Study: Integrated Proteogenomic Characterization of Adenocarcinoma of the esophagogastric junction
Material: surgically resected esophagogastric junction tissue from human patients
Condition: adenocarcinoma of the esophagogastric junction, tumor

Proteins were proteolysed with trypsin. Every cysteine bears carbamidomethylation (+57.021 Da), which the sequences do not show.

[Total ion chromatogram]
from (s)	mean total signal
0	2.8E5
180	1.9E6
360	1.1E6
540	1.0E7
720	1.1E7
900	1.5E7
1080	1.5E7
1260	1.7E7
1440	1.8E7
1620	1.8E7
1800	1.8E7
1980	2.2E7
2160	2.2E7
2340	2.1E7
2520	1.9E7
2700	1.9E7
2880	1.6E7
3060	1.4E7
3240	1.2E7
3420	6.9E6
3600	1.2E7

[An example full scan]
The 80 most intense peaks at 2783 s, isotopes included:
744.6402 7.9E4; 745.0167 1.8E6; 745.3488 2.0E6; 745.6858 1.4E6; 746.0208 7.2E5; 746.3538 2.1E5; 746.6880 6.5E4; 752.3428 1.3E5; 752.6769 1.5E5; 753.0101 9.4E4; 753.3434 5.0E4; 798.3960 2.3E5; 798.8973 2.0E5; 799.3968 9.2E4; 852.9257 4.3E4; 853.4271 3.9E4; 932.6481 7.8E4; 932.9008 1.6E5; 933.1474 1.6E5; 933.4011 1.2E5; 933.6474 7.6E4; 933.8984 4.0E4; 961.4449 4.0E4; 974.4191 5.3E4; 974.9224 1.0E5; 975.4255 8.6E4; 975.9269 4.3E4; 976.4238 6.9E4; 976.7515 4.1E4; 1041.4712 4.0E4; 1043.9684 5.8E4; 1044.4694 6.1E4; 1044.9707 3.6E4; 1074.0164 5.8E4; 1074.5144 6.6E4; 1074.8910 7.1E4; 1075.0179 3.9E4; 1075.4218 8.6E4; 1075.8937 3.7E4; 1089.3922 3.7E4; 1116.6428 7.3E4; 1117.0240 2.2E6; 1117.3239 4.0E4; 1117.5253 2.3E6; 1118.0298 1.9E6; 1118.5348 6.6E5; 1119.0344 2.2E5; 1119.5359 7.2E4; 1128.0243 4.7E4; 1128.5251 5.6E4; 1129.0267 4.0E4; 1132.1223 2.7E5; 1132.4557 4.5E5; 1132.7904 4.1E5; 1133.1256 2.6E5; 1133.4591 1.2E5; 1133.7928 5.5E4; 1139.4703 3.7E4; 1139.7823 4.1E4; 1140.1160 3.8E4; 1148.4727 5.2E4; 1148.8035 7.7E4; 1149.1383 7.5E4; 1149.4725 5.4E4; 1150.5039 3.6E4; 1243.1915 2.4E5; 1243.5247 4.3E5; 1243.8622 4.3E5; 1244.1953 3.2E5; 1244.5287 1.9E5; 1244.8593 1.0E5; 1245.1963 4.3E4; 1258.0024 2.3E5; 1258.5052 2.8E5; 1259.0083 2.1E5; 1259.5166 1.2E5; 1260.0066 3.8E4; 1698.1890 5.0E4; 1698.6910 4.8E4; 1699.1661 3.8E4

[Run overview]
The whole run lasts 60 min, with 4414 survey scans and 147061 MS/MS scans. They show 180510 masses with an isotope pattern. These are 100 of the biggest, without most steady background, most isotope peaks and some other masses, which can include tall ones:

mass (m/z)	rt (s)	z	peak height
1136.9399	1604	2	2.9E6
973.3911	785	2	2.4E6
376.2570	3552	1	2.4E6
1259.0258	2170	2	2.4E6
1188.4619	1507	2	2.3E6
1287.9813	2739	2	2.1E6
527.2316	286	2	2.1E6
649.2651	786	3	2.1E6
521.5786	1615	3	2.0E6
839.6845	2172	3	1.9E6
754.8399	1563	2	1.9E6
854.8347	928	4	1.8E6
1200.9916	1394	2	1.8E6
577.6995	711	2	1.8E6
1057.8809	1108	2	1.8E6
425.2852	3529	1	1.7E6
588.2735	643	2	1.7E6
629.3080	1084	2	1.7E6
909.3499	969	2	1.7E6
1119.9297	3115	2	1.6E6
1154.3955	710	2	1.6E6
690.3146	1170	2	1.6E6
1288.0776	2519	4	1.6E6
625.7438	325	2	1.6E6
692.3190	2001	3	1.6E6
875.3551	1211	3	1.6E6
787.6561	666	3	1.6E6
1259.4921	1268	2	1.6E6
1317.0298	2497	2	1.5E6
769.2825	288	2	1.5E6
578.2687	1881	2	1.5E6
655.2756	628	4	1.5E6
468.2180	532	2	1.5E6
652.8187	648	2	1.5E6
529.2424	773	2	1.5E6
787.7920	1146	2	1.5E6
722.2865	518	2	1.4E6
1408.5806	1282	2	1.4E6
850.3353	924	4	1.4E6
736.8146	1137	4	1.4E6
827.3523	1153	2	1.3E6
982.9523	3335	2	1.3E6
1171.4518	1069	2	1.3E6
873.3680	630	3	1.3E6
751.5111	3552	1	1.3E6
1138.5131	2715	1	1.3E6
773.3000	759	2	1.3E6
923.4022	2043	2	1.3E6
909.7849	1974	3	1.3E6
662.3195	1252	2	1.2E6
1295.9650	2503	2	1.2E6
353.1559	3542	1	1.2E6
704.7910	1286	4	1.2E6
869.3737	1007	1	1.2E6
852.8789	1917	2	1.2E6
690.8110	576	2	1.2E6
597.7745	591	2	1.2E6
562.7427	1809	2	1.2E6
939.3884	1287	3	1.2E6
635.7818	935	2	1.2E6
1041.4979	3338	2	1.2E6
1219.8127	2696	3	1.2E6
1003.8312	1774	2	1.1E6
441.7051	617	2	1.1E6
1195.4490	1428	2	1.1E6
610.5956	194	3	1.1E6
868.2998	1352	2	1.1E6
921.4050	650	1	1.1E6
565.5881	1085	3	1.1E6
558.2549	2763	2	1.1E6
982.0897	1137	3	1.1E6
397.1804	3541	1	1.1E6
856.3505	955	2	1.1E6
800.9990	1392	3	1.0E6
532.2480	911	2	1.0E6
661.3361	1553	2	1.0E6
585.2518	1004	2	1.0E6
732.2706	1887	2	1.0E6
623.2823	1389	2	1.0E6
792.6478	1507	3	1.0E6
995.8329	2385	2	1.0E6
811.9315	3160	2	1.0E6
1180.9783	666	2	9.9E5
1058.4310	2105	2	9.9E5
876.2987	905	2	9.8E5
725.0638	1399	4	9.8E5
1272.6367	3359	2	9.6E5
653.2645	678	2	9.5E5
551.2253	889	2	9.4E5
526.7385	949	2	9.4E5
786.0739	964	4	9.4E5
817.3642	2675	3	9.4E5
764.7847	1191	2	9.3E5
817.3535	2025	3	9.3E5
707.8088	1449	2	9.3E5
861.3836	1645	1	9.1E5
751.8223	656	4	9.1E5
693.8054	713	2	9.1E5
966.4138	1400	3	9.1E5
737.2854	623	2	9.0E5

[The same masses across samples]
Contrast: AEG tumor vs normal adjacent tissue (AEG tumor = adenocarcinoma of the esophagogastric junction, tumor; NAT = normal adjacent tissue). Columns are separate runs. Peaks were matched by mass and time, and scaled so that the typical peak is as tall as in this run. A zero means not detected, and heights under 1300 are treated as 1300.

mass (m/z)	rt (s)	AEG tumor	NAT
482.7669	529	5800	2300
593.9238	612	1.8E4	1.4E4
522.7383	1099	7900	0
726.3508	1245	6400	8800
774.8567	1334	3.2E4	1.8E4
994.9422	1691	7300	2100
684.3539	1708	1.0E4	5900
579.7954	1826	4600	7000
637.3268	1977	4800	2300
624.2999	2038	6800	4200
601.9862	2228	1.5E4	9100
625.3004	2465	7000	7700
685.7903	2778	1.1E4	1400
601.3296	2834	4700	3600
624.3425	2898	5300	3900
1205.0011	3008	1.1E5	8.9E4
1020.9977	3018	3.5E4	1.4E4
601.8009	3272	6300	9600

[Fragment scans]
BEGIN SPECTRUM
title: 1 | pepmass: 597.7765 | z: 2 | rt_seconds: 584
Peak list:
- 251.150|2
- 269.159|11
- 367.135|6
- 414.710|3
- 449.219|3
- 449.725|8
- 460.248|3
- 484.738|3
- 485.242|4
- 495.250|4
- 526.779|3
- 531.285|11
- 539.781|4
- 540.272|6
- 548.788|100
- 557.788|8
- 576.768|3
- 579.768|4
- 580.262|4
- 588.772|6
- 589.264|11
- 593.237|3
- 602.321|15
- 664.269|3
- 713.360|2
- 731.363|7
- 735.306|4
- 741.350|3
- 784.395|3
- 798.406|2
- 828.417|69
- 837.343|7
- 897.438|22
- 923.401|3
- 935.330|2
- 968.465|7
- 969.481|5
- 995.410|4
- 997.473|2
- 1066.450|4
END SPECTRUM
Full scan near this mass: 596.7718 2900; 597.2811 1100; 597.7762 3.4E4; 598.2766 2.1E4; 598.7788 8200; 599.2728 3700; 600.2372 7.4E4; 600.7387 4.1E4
Best candidate: KAS[Phospho]PEAASTPR, firm, 99%
From: Protein PML (PML, P29590)
Annotated peaks:
548.788,p-H3PO4^2
828.417,y8
897.438,y9-H3PO4
602.321,y6
589.264,p-NH3^2
531.285,y5
269.159,b3-H3PO4
968.465,y10-H3PO4
731.363,y7
588.772,p-H2O^2
367.135,b3
1066.450,y10
495.250,b5-H3PO4
995.410,y9
735.306,b7
414.710,y8^2
664.269,b6
449.219,y9-H3PO4^2
484.738,y10-H3PO4^2
460.248,y4
713.360,y7-H2O

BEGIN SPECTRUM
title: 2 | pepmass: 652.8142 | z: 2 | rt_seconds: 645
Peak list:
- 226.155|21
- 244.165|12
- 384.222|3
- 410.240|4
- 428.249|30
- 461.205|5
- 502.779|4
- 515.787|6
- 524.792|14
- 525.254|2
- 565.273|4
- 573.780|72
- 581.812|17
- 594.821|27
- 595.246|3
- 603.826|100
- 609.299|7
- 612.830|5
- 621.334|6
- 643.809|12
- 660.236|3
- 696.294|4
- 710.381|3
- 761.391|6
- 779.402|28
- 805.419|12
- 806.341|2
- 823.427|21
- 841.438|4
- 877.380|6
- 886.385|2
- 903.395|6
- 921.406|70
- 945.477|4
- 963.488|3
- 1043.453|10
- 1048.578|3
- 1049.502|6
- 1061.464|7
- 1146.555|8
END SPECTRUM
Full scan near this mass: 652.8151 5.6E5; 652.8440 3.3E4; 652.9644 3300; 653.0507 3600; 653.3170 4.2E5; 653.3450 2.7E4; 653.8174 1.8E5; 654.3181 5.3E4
Best candidate: SAPKPQTS[Phospho]PSPK, firm, 99%
From: Adenylyl cyclase-associated protein 1 (CAP1, Q01518)
Annotated peaks:
603.826,p-H3PO4^2
573.780,y10^2
921.406,y8
428.249,y4
779.402,b8-H3PO4
823.427,y8-H3PO4
226.155,y2-H2O
524.792,y10-H3PO4^2
643.809,p-H2O^2
244.165,y2
1043.453,b10-H2O
1146.555,y10
609.299,y11^2
1061.464,b10
903.395,y8-H2O
877.380,b8
1049.502,y9
461.205,y8^2
410.240,y4-H2O
696.294,y6
963.488,b10-H3PO4
595.246,y5
1048.578,y10-H3PO4
384.222,b4
710.381,b7
525.254,y9^2
806.341,y7-H2O

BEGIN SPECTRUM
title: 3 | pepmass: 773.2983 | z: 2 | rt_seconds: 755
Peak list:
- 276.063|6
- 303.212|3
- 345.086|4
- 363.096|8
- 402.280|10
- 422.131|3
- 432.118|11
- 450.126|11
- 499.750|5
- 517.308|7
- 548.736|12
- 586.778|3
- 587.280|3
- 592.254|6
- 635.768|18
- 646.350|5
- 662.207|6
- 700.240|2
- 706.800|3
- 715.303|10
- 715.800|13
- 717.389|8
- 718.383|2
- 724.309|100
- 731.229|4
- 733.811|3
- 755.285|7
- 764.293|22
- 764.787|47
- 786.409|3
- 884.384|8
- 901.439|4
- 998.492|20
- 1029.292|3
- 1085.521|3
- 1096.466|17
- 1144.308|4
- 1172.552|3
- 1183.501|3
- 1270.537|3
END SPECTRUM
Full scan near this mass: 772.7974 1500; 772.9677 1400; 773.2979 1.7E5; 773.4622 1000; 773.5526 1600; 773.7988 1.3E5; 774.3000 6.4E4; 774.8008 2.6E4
Best candidate: CDSSPDS[Phospho]AEDVRK, firm, 99%
From: Alpha-2-HS-glycoprotein (AHSG, P02765)
Annotated peaks:
724.309,p-H3PO4^2
764.787,p-NH3^2
764.293,p-H2O^2
998.492,y9-H3PO4
635.768,y11^2
1096.466,y9
548.736,y9^2
432.118,b4-H2O
450.126,b4
402.280,y3
717.389,y6
363.096,b3
884.384,y7
517.308,y4
592.254,y10^2
662.207,b6
276.063,b2
646.350,y5
499.750,y9-H3PO4^2
345.086,b3-H2O
901.439,y8-H3PO4
731.229,b7-H3PO4
1144.308,b10
587.280,y11-H3PO4^2 M+1
1270.537,y11
1183.501,y10
1029.292,b9
1085.521,y10-H3PO4
422.131,a4
1172.552,y11-H3PO4
786.409,y7-H3PO4
586.778,y11-H3PO4^2
303.212,y2
700.240,b12^2

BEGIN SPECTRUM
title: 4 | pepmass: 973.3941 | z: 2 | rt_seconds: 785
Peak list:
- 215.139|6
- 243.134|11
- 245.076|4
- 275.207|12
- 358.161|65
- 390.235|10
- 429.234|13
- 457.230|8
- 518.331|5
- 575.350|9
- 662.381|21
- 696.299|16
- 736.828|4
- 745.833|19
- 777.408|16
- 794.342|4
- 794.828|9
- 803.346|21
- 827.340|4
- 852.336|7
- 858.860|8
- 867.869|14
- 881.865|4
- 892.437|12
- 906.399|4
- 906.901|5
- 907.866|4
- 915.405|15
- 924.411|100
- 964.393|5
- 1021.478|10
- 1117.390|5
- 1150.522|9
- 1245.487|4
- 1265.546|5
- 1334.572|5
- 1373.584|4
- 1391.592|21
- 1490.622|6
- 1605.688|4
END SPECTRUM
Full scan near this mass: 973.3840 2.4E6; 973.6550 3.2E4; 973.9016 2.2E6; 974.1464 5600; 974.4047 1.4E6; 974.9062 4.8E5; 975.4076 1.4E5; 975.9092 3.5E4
Best candidate: IEDVGS[Phospho]DEEDDSGKDKK, firm, 99%
From: Heat shock protein HSP 90-beta (HSP90AB1, P08238) (or a close relative)
Annotated peaks:
924.411,p-H3PO4^2
358.161,b3
803.346,y15-H3PO4^2
1391.592,y13-H3PO4
662.381,y6
745.833,y14-H3PO4^2
696.299,y13-H3PO4^2
777.408,y7
867.869,y16-H3PO4^2
429.234,a4
275.207,y2
892.437,y8
243.134,b2
390.235,y3
1021.478,y9
1150.522,y10
575.350,y5
794.828,y14^2
457.230,b4
852.336,y15^2
215.139,a2
1265.546,y11
1334.572,y12-H3PO4
964.393,p-H2O^2
518.331,y4
827.340,b8-H3PO4
1605.688,y15-H3PO4
245.076,internal-ED

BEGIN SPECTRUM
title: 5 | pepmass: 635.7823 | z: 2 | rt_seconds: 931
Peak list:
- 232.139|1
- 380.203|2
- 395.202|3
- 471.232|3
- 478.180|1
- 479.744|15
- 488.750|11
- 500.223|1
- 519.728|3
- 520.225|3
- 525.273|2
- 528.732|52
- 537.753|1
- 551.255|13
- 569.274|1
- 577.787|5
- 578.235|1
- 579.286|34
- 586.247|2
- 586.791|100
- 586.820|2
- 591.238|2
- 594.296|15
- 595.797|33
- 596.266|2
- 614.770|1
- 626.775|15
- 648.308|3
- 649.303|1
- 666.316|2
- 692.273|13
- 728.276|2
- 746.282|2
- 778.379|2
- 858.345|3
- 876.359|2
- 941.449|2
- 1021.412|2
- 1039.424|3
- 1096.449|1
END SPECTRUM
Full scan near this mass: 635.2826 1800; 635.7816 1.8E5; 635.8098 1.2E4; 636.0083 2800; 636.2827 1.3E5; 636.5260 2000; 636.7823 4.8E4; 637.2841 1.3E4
Best candidate: VDGPRS[Phospho]PSYGR, firm, 99%
From: Serine/arginine-rich splicing factor 1 (SRSF1, Q07955)
Annotated peaks:
586.791,p-H3PO4^2
528.732,y9^2
579.286,y5
594.296,b6-H3PO4
626.775,p-H2O^2
479.744,y9-H3PO4^2
692.273,b6
471.232,b9-H3PO4^2
858.345,b8-H2O
1039.424,b9
395.202,y3
520.225,y9-H2O^2 M+1
519.728,y9-H2O^2
648.308,y6-H3PO4
941.449,b9-H3PO4
586.247,y10^2
746.282,y6
525.273,b5
1021.412,b9-H2O
728.276,y6-H2O
778.379,b8-H3PO4
876.359,b8
1096.449,b10
478.180,internal-GPRS[Phospho]
500.223,y8^2
232.139,y2

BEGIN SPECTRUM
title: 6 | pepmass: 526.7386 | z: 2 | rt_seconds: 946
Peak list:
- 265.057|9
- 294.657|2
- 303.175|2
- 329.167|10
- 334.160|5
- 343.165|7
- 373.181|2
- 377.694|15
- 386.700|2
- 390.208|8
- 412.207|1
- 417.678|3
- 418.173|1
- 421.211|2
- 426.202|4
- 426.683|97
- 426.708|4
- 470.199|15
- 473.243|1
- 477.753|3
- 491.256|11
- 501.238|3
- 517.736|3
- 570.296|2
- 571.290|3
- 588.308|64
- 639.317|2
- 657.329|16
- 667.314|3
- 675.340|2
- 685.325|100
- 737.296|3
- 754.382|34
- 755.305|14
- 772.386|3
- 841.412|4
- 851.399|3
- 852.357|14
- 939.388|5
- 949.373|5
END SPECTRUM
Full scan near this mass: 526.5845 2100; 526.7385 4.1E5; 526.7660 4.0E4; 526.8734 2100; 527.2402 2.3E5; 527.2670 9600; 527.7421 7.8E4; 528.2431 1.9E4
Best candidate: LSPS[Phospho]PTSQR, firm, 99%
From: Prelamin-A/C (LMNA, P02545)
Annotated peaks:
426.683,y7^2
588.308,y5
754.382,y7-H3PO4
657.329,y6-H3PO4
377.694,y7-H3PO4^2
470.199,y8^2
852.357,y7
755.305,y6
491.256,y4
329.167,y6-H3PO4^2
265.057,internal-PS[Phospho]
390.208,y3
939.388,y8
841.412,y8-H3PO4
737.296,y6-H2O
517.736,p-H2O^2
477.753,p-H3PO4^2
417.678,y7-H2O^2
570.296,y5-H2O
294.657,y5^2
421.211,y8-H3PO4^2
303.175,y2
373.181,y3-NH3
418.173,y7-NH3^2
473.243,y4-H2O

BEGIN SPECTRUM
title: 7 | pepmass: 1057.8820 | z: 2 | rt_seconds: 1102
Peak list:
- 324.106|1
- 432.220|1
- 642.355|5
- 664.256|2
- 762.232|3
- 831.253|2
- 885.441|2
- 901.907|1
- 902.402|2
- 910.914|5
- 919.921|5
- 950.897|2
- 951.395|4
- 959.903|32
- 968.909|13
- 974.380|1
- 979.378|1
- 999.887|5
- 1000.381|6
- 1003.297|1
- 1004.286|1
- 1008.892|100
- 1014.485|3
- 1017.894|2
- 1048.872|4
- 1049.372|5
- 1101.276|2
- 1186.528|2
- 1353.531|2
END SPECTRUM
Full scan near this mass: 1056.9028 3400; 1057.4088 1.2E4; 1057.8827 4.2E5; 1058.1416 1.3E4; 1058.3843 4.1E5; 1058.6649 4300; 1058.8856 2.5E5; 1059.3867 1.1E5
Best candidate: S[Phospho]RS[Phospho]RDS[Phospho]GDENEPIQER, good, 95%
From: Palladin (PALLD, Q8WX93)
Annotated peaks:
1008.892,p-H3PO4^2
1049.372,p-NH3^2
642.355,y5
1048.872,p-H2O^2
762.232,b5
1014.485,y8
664.256,b5-H3PO4
831.253,b6-H3PO4
885.441,y7
1353.531,y11
1101.276,b8
1186.528,y10
1003.297,b8-H3PO4
974.380,y15^2
432.220,y3
324.106,b2

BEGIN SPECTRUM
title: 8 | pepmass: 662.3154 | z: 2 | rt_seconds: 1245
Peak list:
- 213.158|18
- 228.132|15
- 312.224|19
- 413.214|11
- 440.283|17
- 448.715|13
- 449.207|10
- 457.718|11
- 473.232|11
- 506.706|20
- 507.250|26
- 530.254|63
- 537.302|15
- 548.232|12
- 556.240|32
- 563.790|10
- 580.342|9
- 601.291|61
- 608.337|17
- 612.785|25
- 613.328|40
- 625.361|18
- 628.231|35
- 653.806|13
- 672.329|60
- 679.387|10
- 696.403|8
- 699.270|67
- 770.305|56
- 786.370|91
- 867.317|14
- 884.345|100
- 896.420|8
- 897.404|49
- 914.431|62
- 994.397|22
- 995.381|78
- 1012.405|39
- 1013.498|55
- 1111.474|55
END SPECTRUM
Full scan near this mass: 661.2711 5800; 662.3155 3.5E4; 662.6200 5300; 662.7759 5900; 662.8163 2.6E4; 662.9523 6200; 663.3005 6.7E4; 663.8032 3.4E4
Best candidate: VLVQNAAGS[Phospho]QEK, firm, 99%
From: Talin-1 (TLN1, Q9Y490)
Annotated peaks:
884.345,y8
786.370,y8-H3PO4
995.381,y9-NH3
699.270,y6
530.254,y5-H3PO4
914.431,y9-H3PO4
601.291,y6-H3PO4
672.329,y7-H3PO4
770.305,y7
1013.498,y10-H3PO4
1111.474,y10
613.328,p-H3PO4^2
1012.405,y9
628.231,y5
556.240,y10^2
507.250,y10-H3PO4^2
612.785,y11^2
994.397,y9-H2O
506.706,y9^2
312.224,b3
213.158,b2
625.361,b6
440.283,b4
608.337,b6-NH3
228.132,internal-VQ
537.302,b5-NH3
867.317,y8-NH3
653.806,p-NH3^2
473.232,y4-H3PO4
413.214,internal-VQNA
457.718,y9-H3PO4^2
563.790,y11-H3PO4^2
696.403,b7

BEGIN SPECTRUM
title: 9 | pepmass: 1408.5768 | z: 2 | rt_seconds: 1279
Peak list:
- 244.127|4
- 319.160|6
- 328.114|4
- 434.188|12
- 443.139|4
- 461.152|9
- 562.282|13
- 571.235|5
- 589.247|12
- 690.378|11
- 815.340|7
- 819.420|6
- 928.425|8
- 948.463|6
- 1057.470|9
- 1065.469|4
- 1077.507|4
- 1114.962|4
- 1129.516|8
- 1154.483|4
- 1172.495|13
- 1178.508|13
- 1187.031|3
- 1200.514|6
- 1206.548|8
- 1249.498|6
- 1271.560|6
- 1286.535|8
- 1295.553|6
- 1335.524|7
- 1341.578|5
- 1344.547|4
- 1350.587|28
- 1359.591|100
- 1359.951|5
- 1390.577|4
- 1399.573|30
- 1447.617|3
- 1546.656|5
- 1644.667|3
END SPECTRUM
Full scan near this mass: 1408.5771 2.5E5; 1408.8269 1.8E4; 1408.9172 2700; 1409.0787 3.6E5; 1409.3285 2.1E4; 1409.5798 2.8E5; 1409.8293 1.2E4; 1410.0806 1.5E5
Best candidate: ESEDKPEIEDVGS[Phospho]DEEEEKKDGDK, firm, 99%
From: Heat shock protein HSP 90-alpha (HSP90AA1, P07900)
Annotated peaks:
1359.591,p-H3PO4^2
1399.573,p-H2O^2
1172.495,b10
562.282,y5
1178.508,y20^2
434.188,y4
589.247,b5
690.378,y6
1057.470,b9
461.152,b4
1129.516,y20-H3PO4^2
1206.548,y10
928.425,b8
1286.535,b23-H3PO4^2
1335.524,b23^2
815.340,b7
819.420,y7
948.463,y8
1249.498,b21^2
1271.560,b11
319.160,y3
1200.514,b21-H3PO4^2
571.235,b5-H2O
1154.483,b10-H2O
1065.469,y19-H3PO4^2
443.139,b4-H2O
1077.507,y9
328.114,b3-H2O
244.127,y2-H2O
1447.617,y13-H3PO4
1187.031,y21-H3PO4^2
1644.667,y14

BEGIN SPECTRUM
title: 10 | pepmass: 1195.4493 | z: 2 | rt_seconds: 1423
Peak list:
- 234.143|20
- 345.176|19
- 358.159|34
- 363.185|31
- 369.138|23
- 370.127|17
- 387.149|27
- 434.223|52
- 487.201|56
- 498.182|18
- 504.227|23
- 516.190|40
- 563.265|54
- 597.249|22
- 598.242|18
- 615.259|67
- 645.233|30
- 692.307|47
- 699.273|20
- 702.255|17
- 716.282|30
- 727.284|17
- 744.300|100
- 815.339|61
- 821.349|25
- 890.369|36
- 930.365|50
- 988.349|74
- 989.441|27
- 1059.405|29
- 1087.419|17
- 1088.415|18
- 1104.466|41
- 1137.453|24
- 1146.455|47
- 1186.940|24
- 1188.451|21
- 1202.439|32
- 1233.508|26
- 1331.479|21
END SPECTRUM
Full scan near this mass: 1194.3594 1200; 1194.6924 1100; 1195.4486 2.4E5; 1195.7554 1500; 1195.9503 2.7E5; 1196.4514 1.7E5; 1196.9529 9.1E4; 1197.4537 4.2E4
Best candidate: VEEEQEADEEDVS[Phospho]EEEAESK, firm, 99%
From: Thioredoxin-related transmembrane protein 1 (TMX1, Q9H3N1)
Annotated peaks:
744.300,b6
988.349,y8
615.259,b5
815.339,b7
487.201,b4
563.265,y5
434.223,y4
930.365,b8
692.307,y6
1146.455,p-H3PO4^2
1104.466,y10-H3PO4
516.190,internal-EEEQ
890.369,y8-H3PO4
358.159,b3
1202.439,y10
363.185,y3
1059.405,b9
989.441,y9-H3PO4
387.149,internal-EEQ
1233.508,y11-H3PO4
821.349,y7
1186.940,p-NH3^2
369.138,internal-EEQ-H2O
597.249,b5-H2O
1331.479,y11
1188.451,b10
234.143,y2
345.176,y3-H2O
1088.415,y9 M+1
1087.419,y9

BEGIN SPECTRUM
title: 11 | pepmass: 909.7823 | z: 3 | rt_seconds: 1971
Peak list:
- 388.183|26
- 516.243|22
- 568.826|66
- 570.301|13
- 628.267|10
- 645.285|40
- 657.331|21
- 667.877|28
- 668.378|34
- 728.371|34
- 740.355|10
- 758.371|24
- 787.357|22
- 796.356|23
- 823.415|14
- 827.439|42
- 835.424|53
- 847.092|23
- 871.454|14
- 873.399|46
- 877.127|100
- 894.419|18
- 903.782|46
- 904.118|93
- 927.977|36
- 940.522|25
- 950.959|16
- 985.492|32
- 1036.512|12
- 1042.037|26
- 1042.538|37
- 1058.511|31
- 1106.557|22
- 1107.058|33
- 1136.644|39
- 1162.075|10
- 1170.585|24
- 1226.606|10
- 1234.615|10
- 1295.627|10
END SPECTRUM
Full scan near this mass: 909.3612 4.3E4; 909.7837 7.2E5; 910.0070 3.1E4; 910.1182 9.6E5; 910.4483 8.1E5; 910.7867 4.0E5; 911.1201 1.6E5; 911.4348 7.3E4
Best candidate: STAQQELDGKPAS[Phospho]PTPVIVASHTANK, good, 95%
From: Coatomer subunit beta' (COPB2, P35606)
Annotated peaks:
877.127,p-H3PO4^3
904.118,p-NH3^3
568.826,y11^2
835.424,y16^2
903.782,p-H2O^3
873.399,b8
827.439,y8
645.285,b6
1136.644,y11
1042.538,y20^2 M+1
927.977,y18^2
728.371,y7
668.378,y13^2 M+1
1107.058,y21^2 M+1
985.492,y19^2
1058.511,b10
667.877,y13^2
388.183,b4
1042.037,y20^2
940.522,y9
758.371,b7
1170.585,y22^2
847.092,y24^3
796.356,b15^2
1106.557,y21^2
787.357,b15-H2O^2
516.243,b5
657.331,y6
894.419,b17^2
950.959,b18^2
823.415,y23^3
570.301,y5
1295.627,b13-H3PO4
1162.075,y22-NH3^2
740.355,b7-H2O
1234.615,y23^2
1226.606,b12

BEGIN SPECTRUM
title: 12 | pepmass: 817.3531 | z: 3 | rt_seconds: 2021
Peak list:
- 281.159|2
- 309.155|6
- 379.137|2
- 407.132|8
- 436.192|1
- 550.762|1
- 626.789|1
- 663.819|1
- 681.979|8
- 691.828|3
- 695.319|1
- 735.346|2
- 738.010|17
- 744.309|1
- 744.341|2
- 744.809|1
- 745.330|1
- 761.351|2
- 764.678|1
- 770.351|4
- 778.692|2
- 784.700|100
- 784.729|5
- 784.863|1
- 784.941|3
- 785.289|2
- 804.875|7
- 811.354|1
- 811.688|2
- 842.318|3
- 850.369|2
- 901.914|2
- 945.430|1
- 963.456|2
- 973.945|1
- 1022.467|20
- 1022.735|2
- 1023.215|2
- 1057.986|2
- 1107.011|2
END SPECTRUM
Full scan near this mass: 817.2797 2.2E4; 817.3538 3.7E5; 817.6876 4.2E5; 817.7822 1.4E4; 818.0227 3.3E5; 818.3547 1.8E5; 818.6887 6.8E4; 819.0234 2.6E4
Best candidate: AS[Phospho]PAPGSGHPEGPGAHLDMNSLDR, good, 90%
From: Mitochondrial import receptor subunit TOM70 (TOMM70, O94826)
Annotated peaks:
784.700,p-H3PO4^3
1022.467,y20^2
738.010,y22^3
407.132,b4
804.875,y15^2
309.155,b4-H3PO4
842.318,b9
691.828,y13^2
850.369,y7
811.688,p-NH3^3
735.346,y6
379.137,a4
963.456,y8
1057.986,y21^2
901.914,y17^2
744.341,b9-H3PO4
973.945,y19^2
811.354,p-H2O^3
436.192,internal-PGSGH
744.809,b16^2 M+1
550.762,y9^2
945.430,y18^2
695.319,b16-H3PO4^2
744.309,b16^2
626.789,b15-H3PO4^2

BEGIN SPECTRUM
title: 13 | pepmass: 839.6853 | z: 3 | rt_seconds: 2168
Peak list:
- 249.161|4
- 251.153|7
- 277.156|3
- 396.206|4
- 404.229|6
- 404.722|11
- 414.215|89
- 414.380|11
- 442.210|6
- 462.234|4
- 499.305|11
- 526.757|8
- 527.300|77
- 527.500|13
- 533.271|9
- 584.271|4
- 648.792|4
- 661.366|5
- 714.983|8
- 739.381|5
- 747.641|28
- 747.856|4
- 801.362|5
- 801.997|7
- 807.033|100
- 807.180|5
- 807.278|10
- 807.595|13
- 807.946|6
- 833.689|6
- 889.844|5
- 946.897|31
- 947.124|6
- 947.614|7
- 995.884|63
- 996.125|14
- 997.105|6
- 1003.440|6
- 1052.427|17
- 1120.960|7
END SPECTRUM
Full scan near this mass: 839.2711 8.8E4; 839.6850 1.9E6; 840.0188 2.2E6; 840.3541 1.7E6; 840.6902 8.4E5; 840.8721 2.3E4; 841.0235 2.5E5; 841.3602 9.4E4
Best candidate: IYHLPDAES[Phospho]DEDEDFKEQTR, firm, 99%
From: Septin-2 (SEPTIN2, Q15019)
Annotated peaks:
807.033,p-H3PO4^3
414.215,b3
527.300,b4
995.884,y16^2
946.897,y16-H3PO4^2
747.641,y18^3
1052.427,y17^2
404.722,y6^2
499.305,a4
533.271,y4
526.757,y8^2
801.997,y19^3
1120.960,y18^2
251.153,internal-HL
1003.440,y17-H3PO4^2
833.689,p-H2O^3
404.229,y3
889.844,y14^2
661.366,y5
739.381,b6
462.234,y7^2
249.161,a2
584.271,y9^2
648.792,y10^2
396.206,b3-H2O
277.156,b2

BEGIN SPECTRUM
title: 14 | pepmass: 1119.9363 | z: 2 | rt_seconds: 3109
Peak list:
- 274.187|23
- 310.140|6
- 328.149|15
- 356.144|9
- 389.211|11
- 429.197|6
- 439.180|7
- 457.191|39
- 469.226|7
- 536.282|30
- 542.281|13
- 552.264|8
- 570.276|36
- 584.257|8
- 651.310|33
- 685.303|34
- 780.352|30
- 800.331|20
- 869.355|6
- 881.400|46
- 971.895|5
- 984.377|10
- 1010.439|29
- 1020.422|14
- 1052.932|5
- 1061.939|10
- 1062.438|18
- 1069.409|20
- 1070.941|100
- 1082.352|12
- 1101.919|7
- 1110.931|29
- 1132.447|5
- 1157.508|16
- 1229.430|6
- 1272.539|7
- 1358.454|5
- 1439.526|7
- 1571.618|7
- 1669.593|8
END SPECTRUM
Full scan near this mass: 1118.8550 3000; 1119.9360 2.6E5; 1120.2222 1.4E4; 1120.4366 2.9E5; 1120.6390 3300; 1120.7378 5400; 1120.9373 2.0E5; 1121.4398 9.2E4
Best candidate: TPEELDDS[Phospho]DFETEDFDVR, firm, 99%
From: Catenin alpha-1 (CTNNA1, P35221)
Annotated peaks:
1070.941,p-H3PO4^2
881.400,y7
457.191,b4
570.276,b5
685.303,b6
651.310,y5
780.352,y6
536.282,y4
1010.439,y8
1110.931,p-H2O^2
274.187,y2
800.331,b7
1069.409,y17^2
1157.508,y9
328.149,b3
1020.422,y17-H3PO4^2
542.281,a5
1082.352,b9
389.211,y3
984.377,b9-H3PO4
356.144,internal-PEE
552.264,b5-H2O
584.257,internal-PEELD
1669.593,y13
469.226,internal-PEEL
1272.539,y10
439.180,b4-H2O
1571.618,y13-H3PO4
1439.526,y11
1229.430,b10
310.140,b3-H2O
869.355,b8-H3PO4
429.197,a4
1358.454,b11
971.895,y16-H3PO4^2

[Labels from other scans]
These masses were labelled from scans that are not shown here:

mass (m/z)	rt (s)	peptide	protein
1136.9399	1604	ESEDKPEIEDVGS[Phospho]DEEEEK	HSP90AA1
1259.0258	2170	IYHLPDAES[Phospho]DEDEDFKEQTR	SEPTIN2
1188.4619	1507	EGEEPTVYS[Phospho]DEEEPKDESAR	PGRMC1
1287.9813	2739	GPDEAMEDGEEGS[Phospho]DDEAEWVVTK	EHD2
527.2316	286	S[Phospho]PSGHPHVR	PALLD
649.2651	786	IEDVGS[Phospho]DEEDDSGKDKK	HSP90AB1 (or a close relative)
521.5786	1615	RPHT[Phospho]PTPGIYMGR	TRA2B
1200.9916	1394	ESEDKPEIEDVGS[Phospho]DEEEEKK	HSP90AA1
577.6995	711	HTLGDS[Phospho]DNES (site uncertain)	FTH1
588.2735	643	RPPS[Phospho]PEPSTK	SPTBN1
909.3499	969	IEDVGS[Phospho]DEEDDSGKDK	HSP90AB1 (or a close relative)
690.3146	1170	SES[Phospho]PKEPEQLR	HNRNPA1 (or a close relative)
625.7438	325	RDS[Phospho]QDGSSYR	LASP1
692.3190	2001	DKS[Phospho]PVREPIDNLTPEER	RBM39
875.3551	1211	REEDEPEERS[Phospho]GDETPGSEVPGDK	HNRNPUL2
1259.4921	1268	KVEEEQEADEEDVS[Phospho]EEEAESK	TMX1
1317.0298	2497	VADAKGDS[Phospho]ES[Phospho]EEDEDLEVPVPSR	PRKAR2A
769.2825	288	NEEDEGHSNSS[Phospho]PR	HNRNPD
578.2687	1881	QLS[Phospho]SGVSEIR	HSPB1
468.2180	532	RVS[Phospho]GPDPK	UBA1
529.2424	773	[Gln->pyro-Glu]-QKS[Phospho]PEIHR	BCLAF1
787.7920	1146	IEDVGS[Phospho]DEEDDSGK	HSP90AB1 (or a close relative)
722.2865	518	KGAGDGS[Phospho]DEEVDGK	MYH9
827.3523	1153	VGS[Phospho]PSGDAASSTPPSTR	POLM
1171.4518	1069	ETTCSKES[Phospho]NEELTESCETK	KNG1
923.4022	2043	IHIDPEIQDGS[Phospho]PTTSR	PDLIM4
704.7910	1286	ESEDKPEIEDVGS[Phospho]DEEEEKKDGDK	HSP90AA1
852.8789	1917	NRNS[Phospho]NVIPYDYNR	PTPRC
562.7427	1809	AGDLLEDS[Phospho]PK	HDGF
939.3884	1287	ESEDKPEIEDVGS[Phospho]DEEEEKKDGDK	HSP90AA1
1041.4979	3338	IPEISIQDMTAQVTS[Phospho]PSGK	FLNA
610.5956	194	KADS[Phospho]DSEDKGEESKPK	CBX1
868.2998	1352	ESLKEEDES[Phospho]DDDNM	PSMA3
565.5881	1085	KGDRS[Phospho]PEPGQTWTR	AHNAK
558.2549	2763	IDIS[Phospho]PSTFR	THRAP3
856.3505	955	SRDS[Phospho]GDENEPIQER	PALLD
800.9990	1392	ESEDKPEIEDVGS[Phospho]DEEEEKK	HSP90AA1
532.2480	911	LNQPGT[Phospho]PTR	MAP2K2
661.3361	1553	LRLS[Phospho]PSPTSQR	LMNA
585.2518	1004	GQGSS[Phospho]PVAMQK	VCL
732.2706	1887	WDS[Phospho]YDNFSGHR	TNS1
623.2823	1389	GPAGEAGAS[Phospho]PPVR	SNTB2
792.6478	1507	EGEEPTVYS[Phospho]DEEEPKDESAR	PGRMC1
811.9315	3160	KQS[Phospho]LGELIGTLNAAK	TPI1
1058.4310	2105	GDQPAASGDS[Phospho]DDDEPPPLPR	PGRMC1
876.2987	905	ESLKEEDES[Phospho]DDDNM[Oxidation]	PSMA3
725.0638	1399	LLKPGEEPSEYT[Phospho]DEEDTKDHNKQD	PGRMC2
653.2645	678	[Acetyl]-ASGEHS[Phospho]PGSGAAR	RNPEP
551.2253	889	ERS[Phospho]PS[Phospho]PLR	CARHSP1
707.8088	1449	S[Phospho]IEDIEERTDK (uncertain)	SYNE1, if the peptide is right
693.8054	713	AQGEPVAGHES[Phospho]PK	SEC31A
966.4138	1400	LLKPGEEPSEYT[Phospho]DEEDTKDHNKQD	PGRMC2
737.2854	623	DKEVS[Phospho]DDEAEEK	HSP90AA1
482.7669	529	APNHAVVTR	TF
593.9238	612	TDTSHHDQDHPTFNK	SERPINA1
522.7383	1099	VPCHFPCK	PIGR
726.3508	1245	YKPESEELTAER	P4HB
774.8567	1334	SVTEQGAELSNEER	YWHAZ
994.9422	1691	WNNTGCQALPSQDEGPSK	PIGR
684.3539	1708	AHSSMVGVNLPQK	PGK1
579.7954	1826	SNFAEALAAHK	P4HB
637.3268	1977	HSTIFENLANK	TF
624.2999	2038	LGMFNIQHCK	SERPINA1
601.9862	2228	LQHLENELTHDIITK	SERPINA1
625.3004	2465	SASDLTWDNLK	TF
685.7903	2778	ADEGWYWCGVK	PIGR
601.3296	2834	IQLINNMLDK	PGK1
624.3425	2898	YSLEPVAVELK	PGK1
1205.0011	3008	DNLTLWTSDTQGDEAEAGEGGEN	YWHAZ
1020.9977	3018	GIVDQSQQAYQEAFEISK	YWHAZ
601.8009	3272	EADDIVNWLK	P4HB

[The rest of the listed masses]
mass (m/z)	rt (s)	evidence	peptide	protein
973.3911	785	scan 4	IEDVGS[Phospho]DEEDDSGKDKK	HSP90AB1 (or a close relative)
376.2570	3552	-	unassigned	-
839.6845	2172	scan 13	IYHLPDAES[Phospho]DEDEDFKEQTR	SEPTIN2
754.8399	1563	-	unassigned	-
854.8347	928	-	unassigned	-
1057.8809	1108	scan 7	S[Phospho]RS[Phospho]RDS[Phospho]GDENEPIQER	PALLD
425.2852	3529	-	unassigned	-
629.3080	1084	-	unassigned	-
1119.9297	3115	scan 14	TPEELDDS[Phospho]DFETEDFDVR	CTNNA1
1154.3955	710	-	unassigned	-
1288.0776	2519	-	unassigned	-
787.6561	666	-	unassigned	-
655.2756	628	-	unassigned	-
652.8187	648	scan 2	SAPKPQTS[Phospho]PSPK	CAP1
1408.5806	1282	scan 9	ESEDKPEIEDVGS[Phospho]DEEEEKKDGDK	HSP90AA1
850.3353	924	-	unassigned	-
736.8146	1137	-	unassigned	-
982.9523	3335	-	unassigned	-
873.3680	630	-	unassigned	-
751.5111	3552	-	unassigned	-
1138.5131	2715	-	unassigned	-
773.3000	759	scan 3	CDSSPDS[Phospho]AEDVRK	AHSG
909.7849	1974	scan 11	STAQQELDGKPAS[Phospho]PTPVIVASHTANK	COPB2
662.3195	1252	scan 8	VLVQNAAGS[Phospho]QEK	TLN1
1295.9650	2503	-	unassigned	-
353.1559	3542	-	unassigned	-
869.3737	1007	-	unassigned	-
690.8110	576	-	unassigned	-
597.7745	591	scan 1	KAS[Phospho]PEAASTPR	PML
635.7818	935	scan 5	VDGPRS[Phospho]PSYGR	SRSF1
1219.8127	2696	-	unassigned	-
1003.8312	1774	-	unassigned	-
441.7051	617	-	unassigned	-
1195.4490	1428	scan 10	VEEEQEADEEDVS[Phospho]EEEAESK	TMX1
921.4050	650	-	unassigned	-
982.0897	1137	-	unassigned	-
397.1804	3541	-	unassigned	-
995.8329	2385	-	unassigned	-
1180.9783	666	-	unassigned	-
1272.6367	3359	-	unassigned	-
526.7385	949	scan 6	LSPS[Phospho]PTSQR	LMNA
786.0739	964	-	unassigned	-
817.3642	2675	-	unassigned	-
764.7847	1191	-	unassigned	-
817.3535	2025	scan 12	AS[Phospho]PAPGSGHPEGPGAHLDMNSLDR	TOMM70
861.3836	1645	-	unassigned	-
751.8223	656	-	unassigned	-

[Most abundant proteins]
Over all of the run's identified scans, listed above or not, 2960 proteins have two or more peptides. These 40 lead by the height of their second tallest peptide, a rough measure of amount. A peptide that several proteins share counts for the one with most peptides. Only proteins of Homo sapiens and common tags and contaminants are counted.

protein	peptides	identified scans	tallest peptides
Heat shock protein HSP 90-alpha (HSP90AA1, P07900)	53	275	2.9E6 1.8E6 1.4E6
Palladin (PALLD, Q8WX93)	19	94	2.1E6 1.8E6 1.1E6
Heat shock protein HSP 90-beta (HSP90AB1, P08238)	36	216	2.4E6 1.7E6 1.5E6
Calnexin (CANX, P27824)	16	183	2.1E6 1.5E6 1.9E5
Hepatoma-derived growth factor (HDGF, P51858)	11	102	1.6E6 1.2E6 8.1E5
Thioredoxin-related transmembrane protein 1 (TMX1, Q9H3N1)	4	49	1.6E6 1.1E6 4.1E4
Membrane-associated progesterone receptor component 1 (PGRMC1, O00264)	17	83	2.3E6 9.9E5 2.7E5
Prelamin-A/C (LMNA, P02545)	21	79	1.0E6 9.4E5 2.2E5
Membrane-associated progesterone receptor component 2 (PGRMC2, O15173)	11	105	9.8E5 8.5E5 7.5E5
Alpha-2-HS-glycoprotein (AHSG, P02765)	9	42	1.3E6 8.4E5 4.3E5
Bcl-2-associated transcription factor 1 (BCLAF1, Q9NYF8)	21	74	1.5E6 8.2E5 4.4E5
Protein transport protein Sec31A (SEC31A, O94979)	9	72	9.1E5 7.6E5 2.8E5
Heterogeneous nuclear ribonucleoprotein U-like protein 2 (HNRNPUL2, Q1KMD3)	10	115	1.6E6 7.4E5 6.3E5
Septin-2 (SEPTIN2, Q15019)	16	83	2.4E6 7.2E5 4.7E5
Elongation factor 1-delta (EEF1D, P29692)	28	156	1.1E6 7.0E5 3.8E5
Histone deacetylase 1 (HDAC1, Q13547)	17	149	7.6E5 6.9E5 3.2E5
Kininogen-1 (KNG1, P01042)	5	42	1.3E6 6.8E5 2.0E4
Transformer-2 protein homolog beta (TRA2B, P62995)	8	33	2.0E6 6.6E5 1.3E5
Tensin-1 (TNS1, Q9HBL0)	67	273	1.0E6 6.4E5 5.6E5
Neuroblast differentiation-associated protein AHNAK (AHNAK, Q09666)	45	136	1.1E6 6.3E5 5.3E5
Calcium-regulated heat-stable protein 1 (CARHSP1, Q9Y2V2)	7	24	9.4E5 6.2E5 1.9E5
Filamin-A (FLNA, P21333)	111	339	1.2E6 6.1E5 5.2E5
Prostaglandin E synthase 3 (PTGES3, Q15185)	15	86	8.8E5 5.9E5 2.1E5
Nucleophosmin (NPM1, P06748)	28	344	8.6E5 5.8E5 5.3E5
Vinculin (VCL, P18206)	26	90	1.0E6 5.7E5 3.6E5
Small ubiquitin-related modifier 1 (SUMO1, P63165)	2	18	6.2E5 5.7E5
Adenylyl cyclase-associated protein 1 (CAP1, Q01518)	10	17	1.5E6 5.7E5 2.3E5
cAMP-dependent protein kinase type II-alpha regulatory subunit (PRKAR2A, P13861)	7	80	1.5E6 5.4E5 1.4E5
Transcription intermediary factor 1-beta (TRIM28, Q13263)	27	128	6.0E5 5.2E5 3.5E5
Thyroid hormone receptor-associated protein 3 (THRAP3, Q9Y2W1)	22	71	1.1E6 5.2E5 4.1E5
Leiomodin-1 (LMOD1, P29536)	8	48	5.6E5 5.2E5 2.6E5
Protein PBDC1 (PBDC1, Q9BVG4)	4	16	8.8E5 5.1E5 2.8E4
Transforming growth factor beta-1-induced transcript 1 protein (TGFB1I1, O43294)	19	140	8.6E5 4.8E5 2.7E5
Protein PML (PML, P29590)	22	142	1.2E6 4.5E5 2.0E5
Elongation factor 1-beta (EEF1B2, P24534)	14	82	5.9E5 4.5E5 2.2E5
E3 ubiquitin-protein ligase HUWE1 (HUWE1, Q7Z6Z7)	23	79	5.9E5 4.4E5 1.8E5
Coatomer subunit beta' (COPB2, P35606)	12	92	1.3E6 4.0E5 2.9E5
Mitochondrial import receptor subunit TOM70 (TOMM70, O94826)	6	34	9.3E5 4.0E5 5.7E4
Receptor-type tyrosine-protein phosphatase C (PTPRC, P08575)	9	47	1.2E6 3.9E5 8.6E4
Serine/arginine-rich splicing factor 1 (SRSF1, Q07955)	3	11	1.2E6 3.9E5 0

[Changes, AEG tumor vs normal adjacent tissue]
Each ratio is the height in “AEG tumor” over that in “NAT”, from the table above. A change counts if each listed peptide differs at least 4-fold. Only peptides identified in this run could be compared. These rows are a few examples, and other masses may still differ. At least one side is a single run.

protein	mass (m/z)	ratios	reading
Polymeric immunoglobulin receptor (PIGR, P01833)	685.7903, 522.7383, 994.9422	7.9, over 6.1, 3.5	not clearly different
Serotransferrin (TF, P02787)	625.3004, 482.7669, 637.3268	0.91, 2.5, 2.1	not clearly different
14-3-3 protein zeta/delta (YWHAZ, P63104)	1205.0011, 1020.9977, 774.8567	1.2, 2.5, 1.8	not clearly different
Alpha-1-antitrypsin (SERPINA1, P01009)	593.9238, 601.9862, 624.2999	1.3, 1.6, 1.6	not clearly different
Phosphoglycerate kinase 1 (PGK1, P00558)	684.3539, 624.3425, 601.3296	1.7, 1.4, 1.3	not clearly different
Protein disulfide-isomerase (P4HB, P07237)	726.3508, 601.8009, 579.7954	0.73, 0.66, 0.66	not clearly different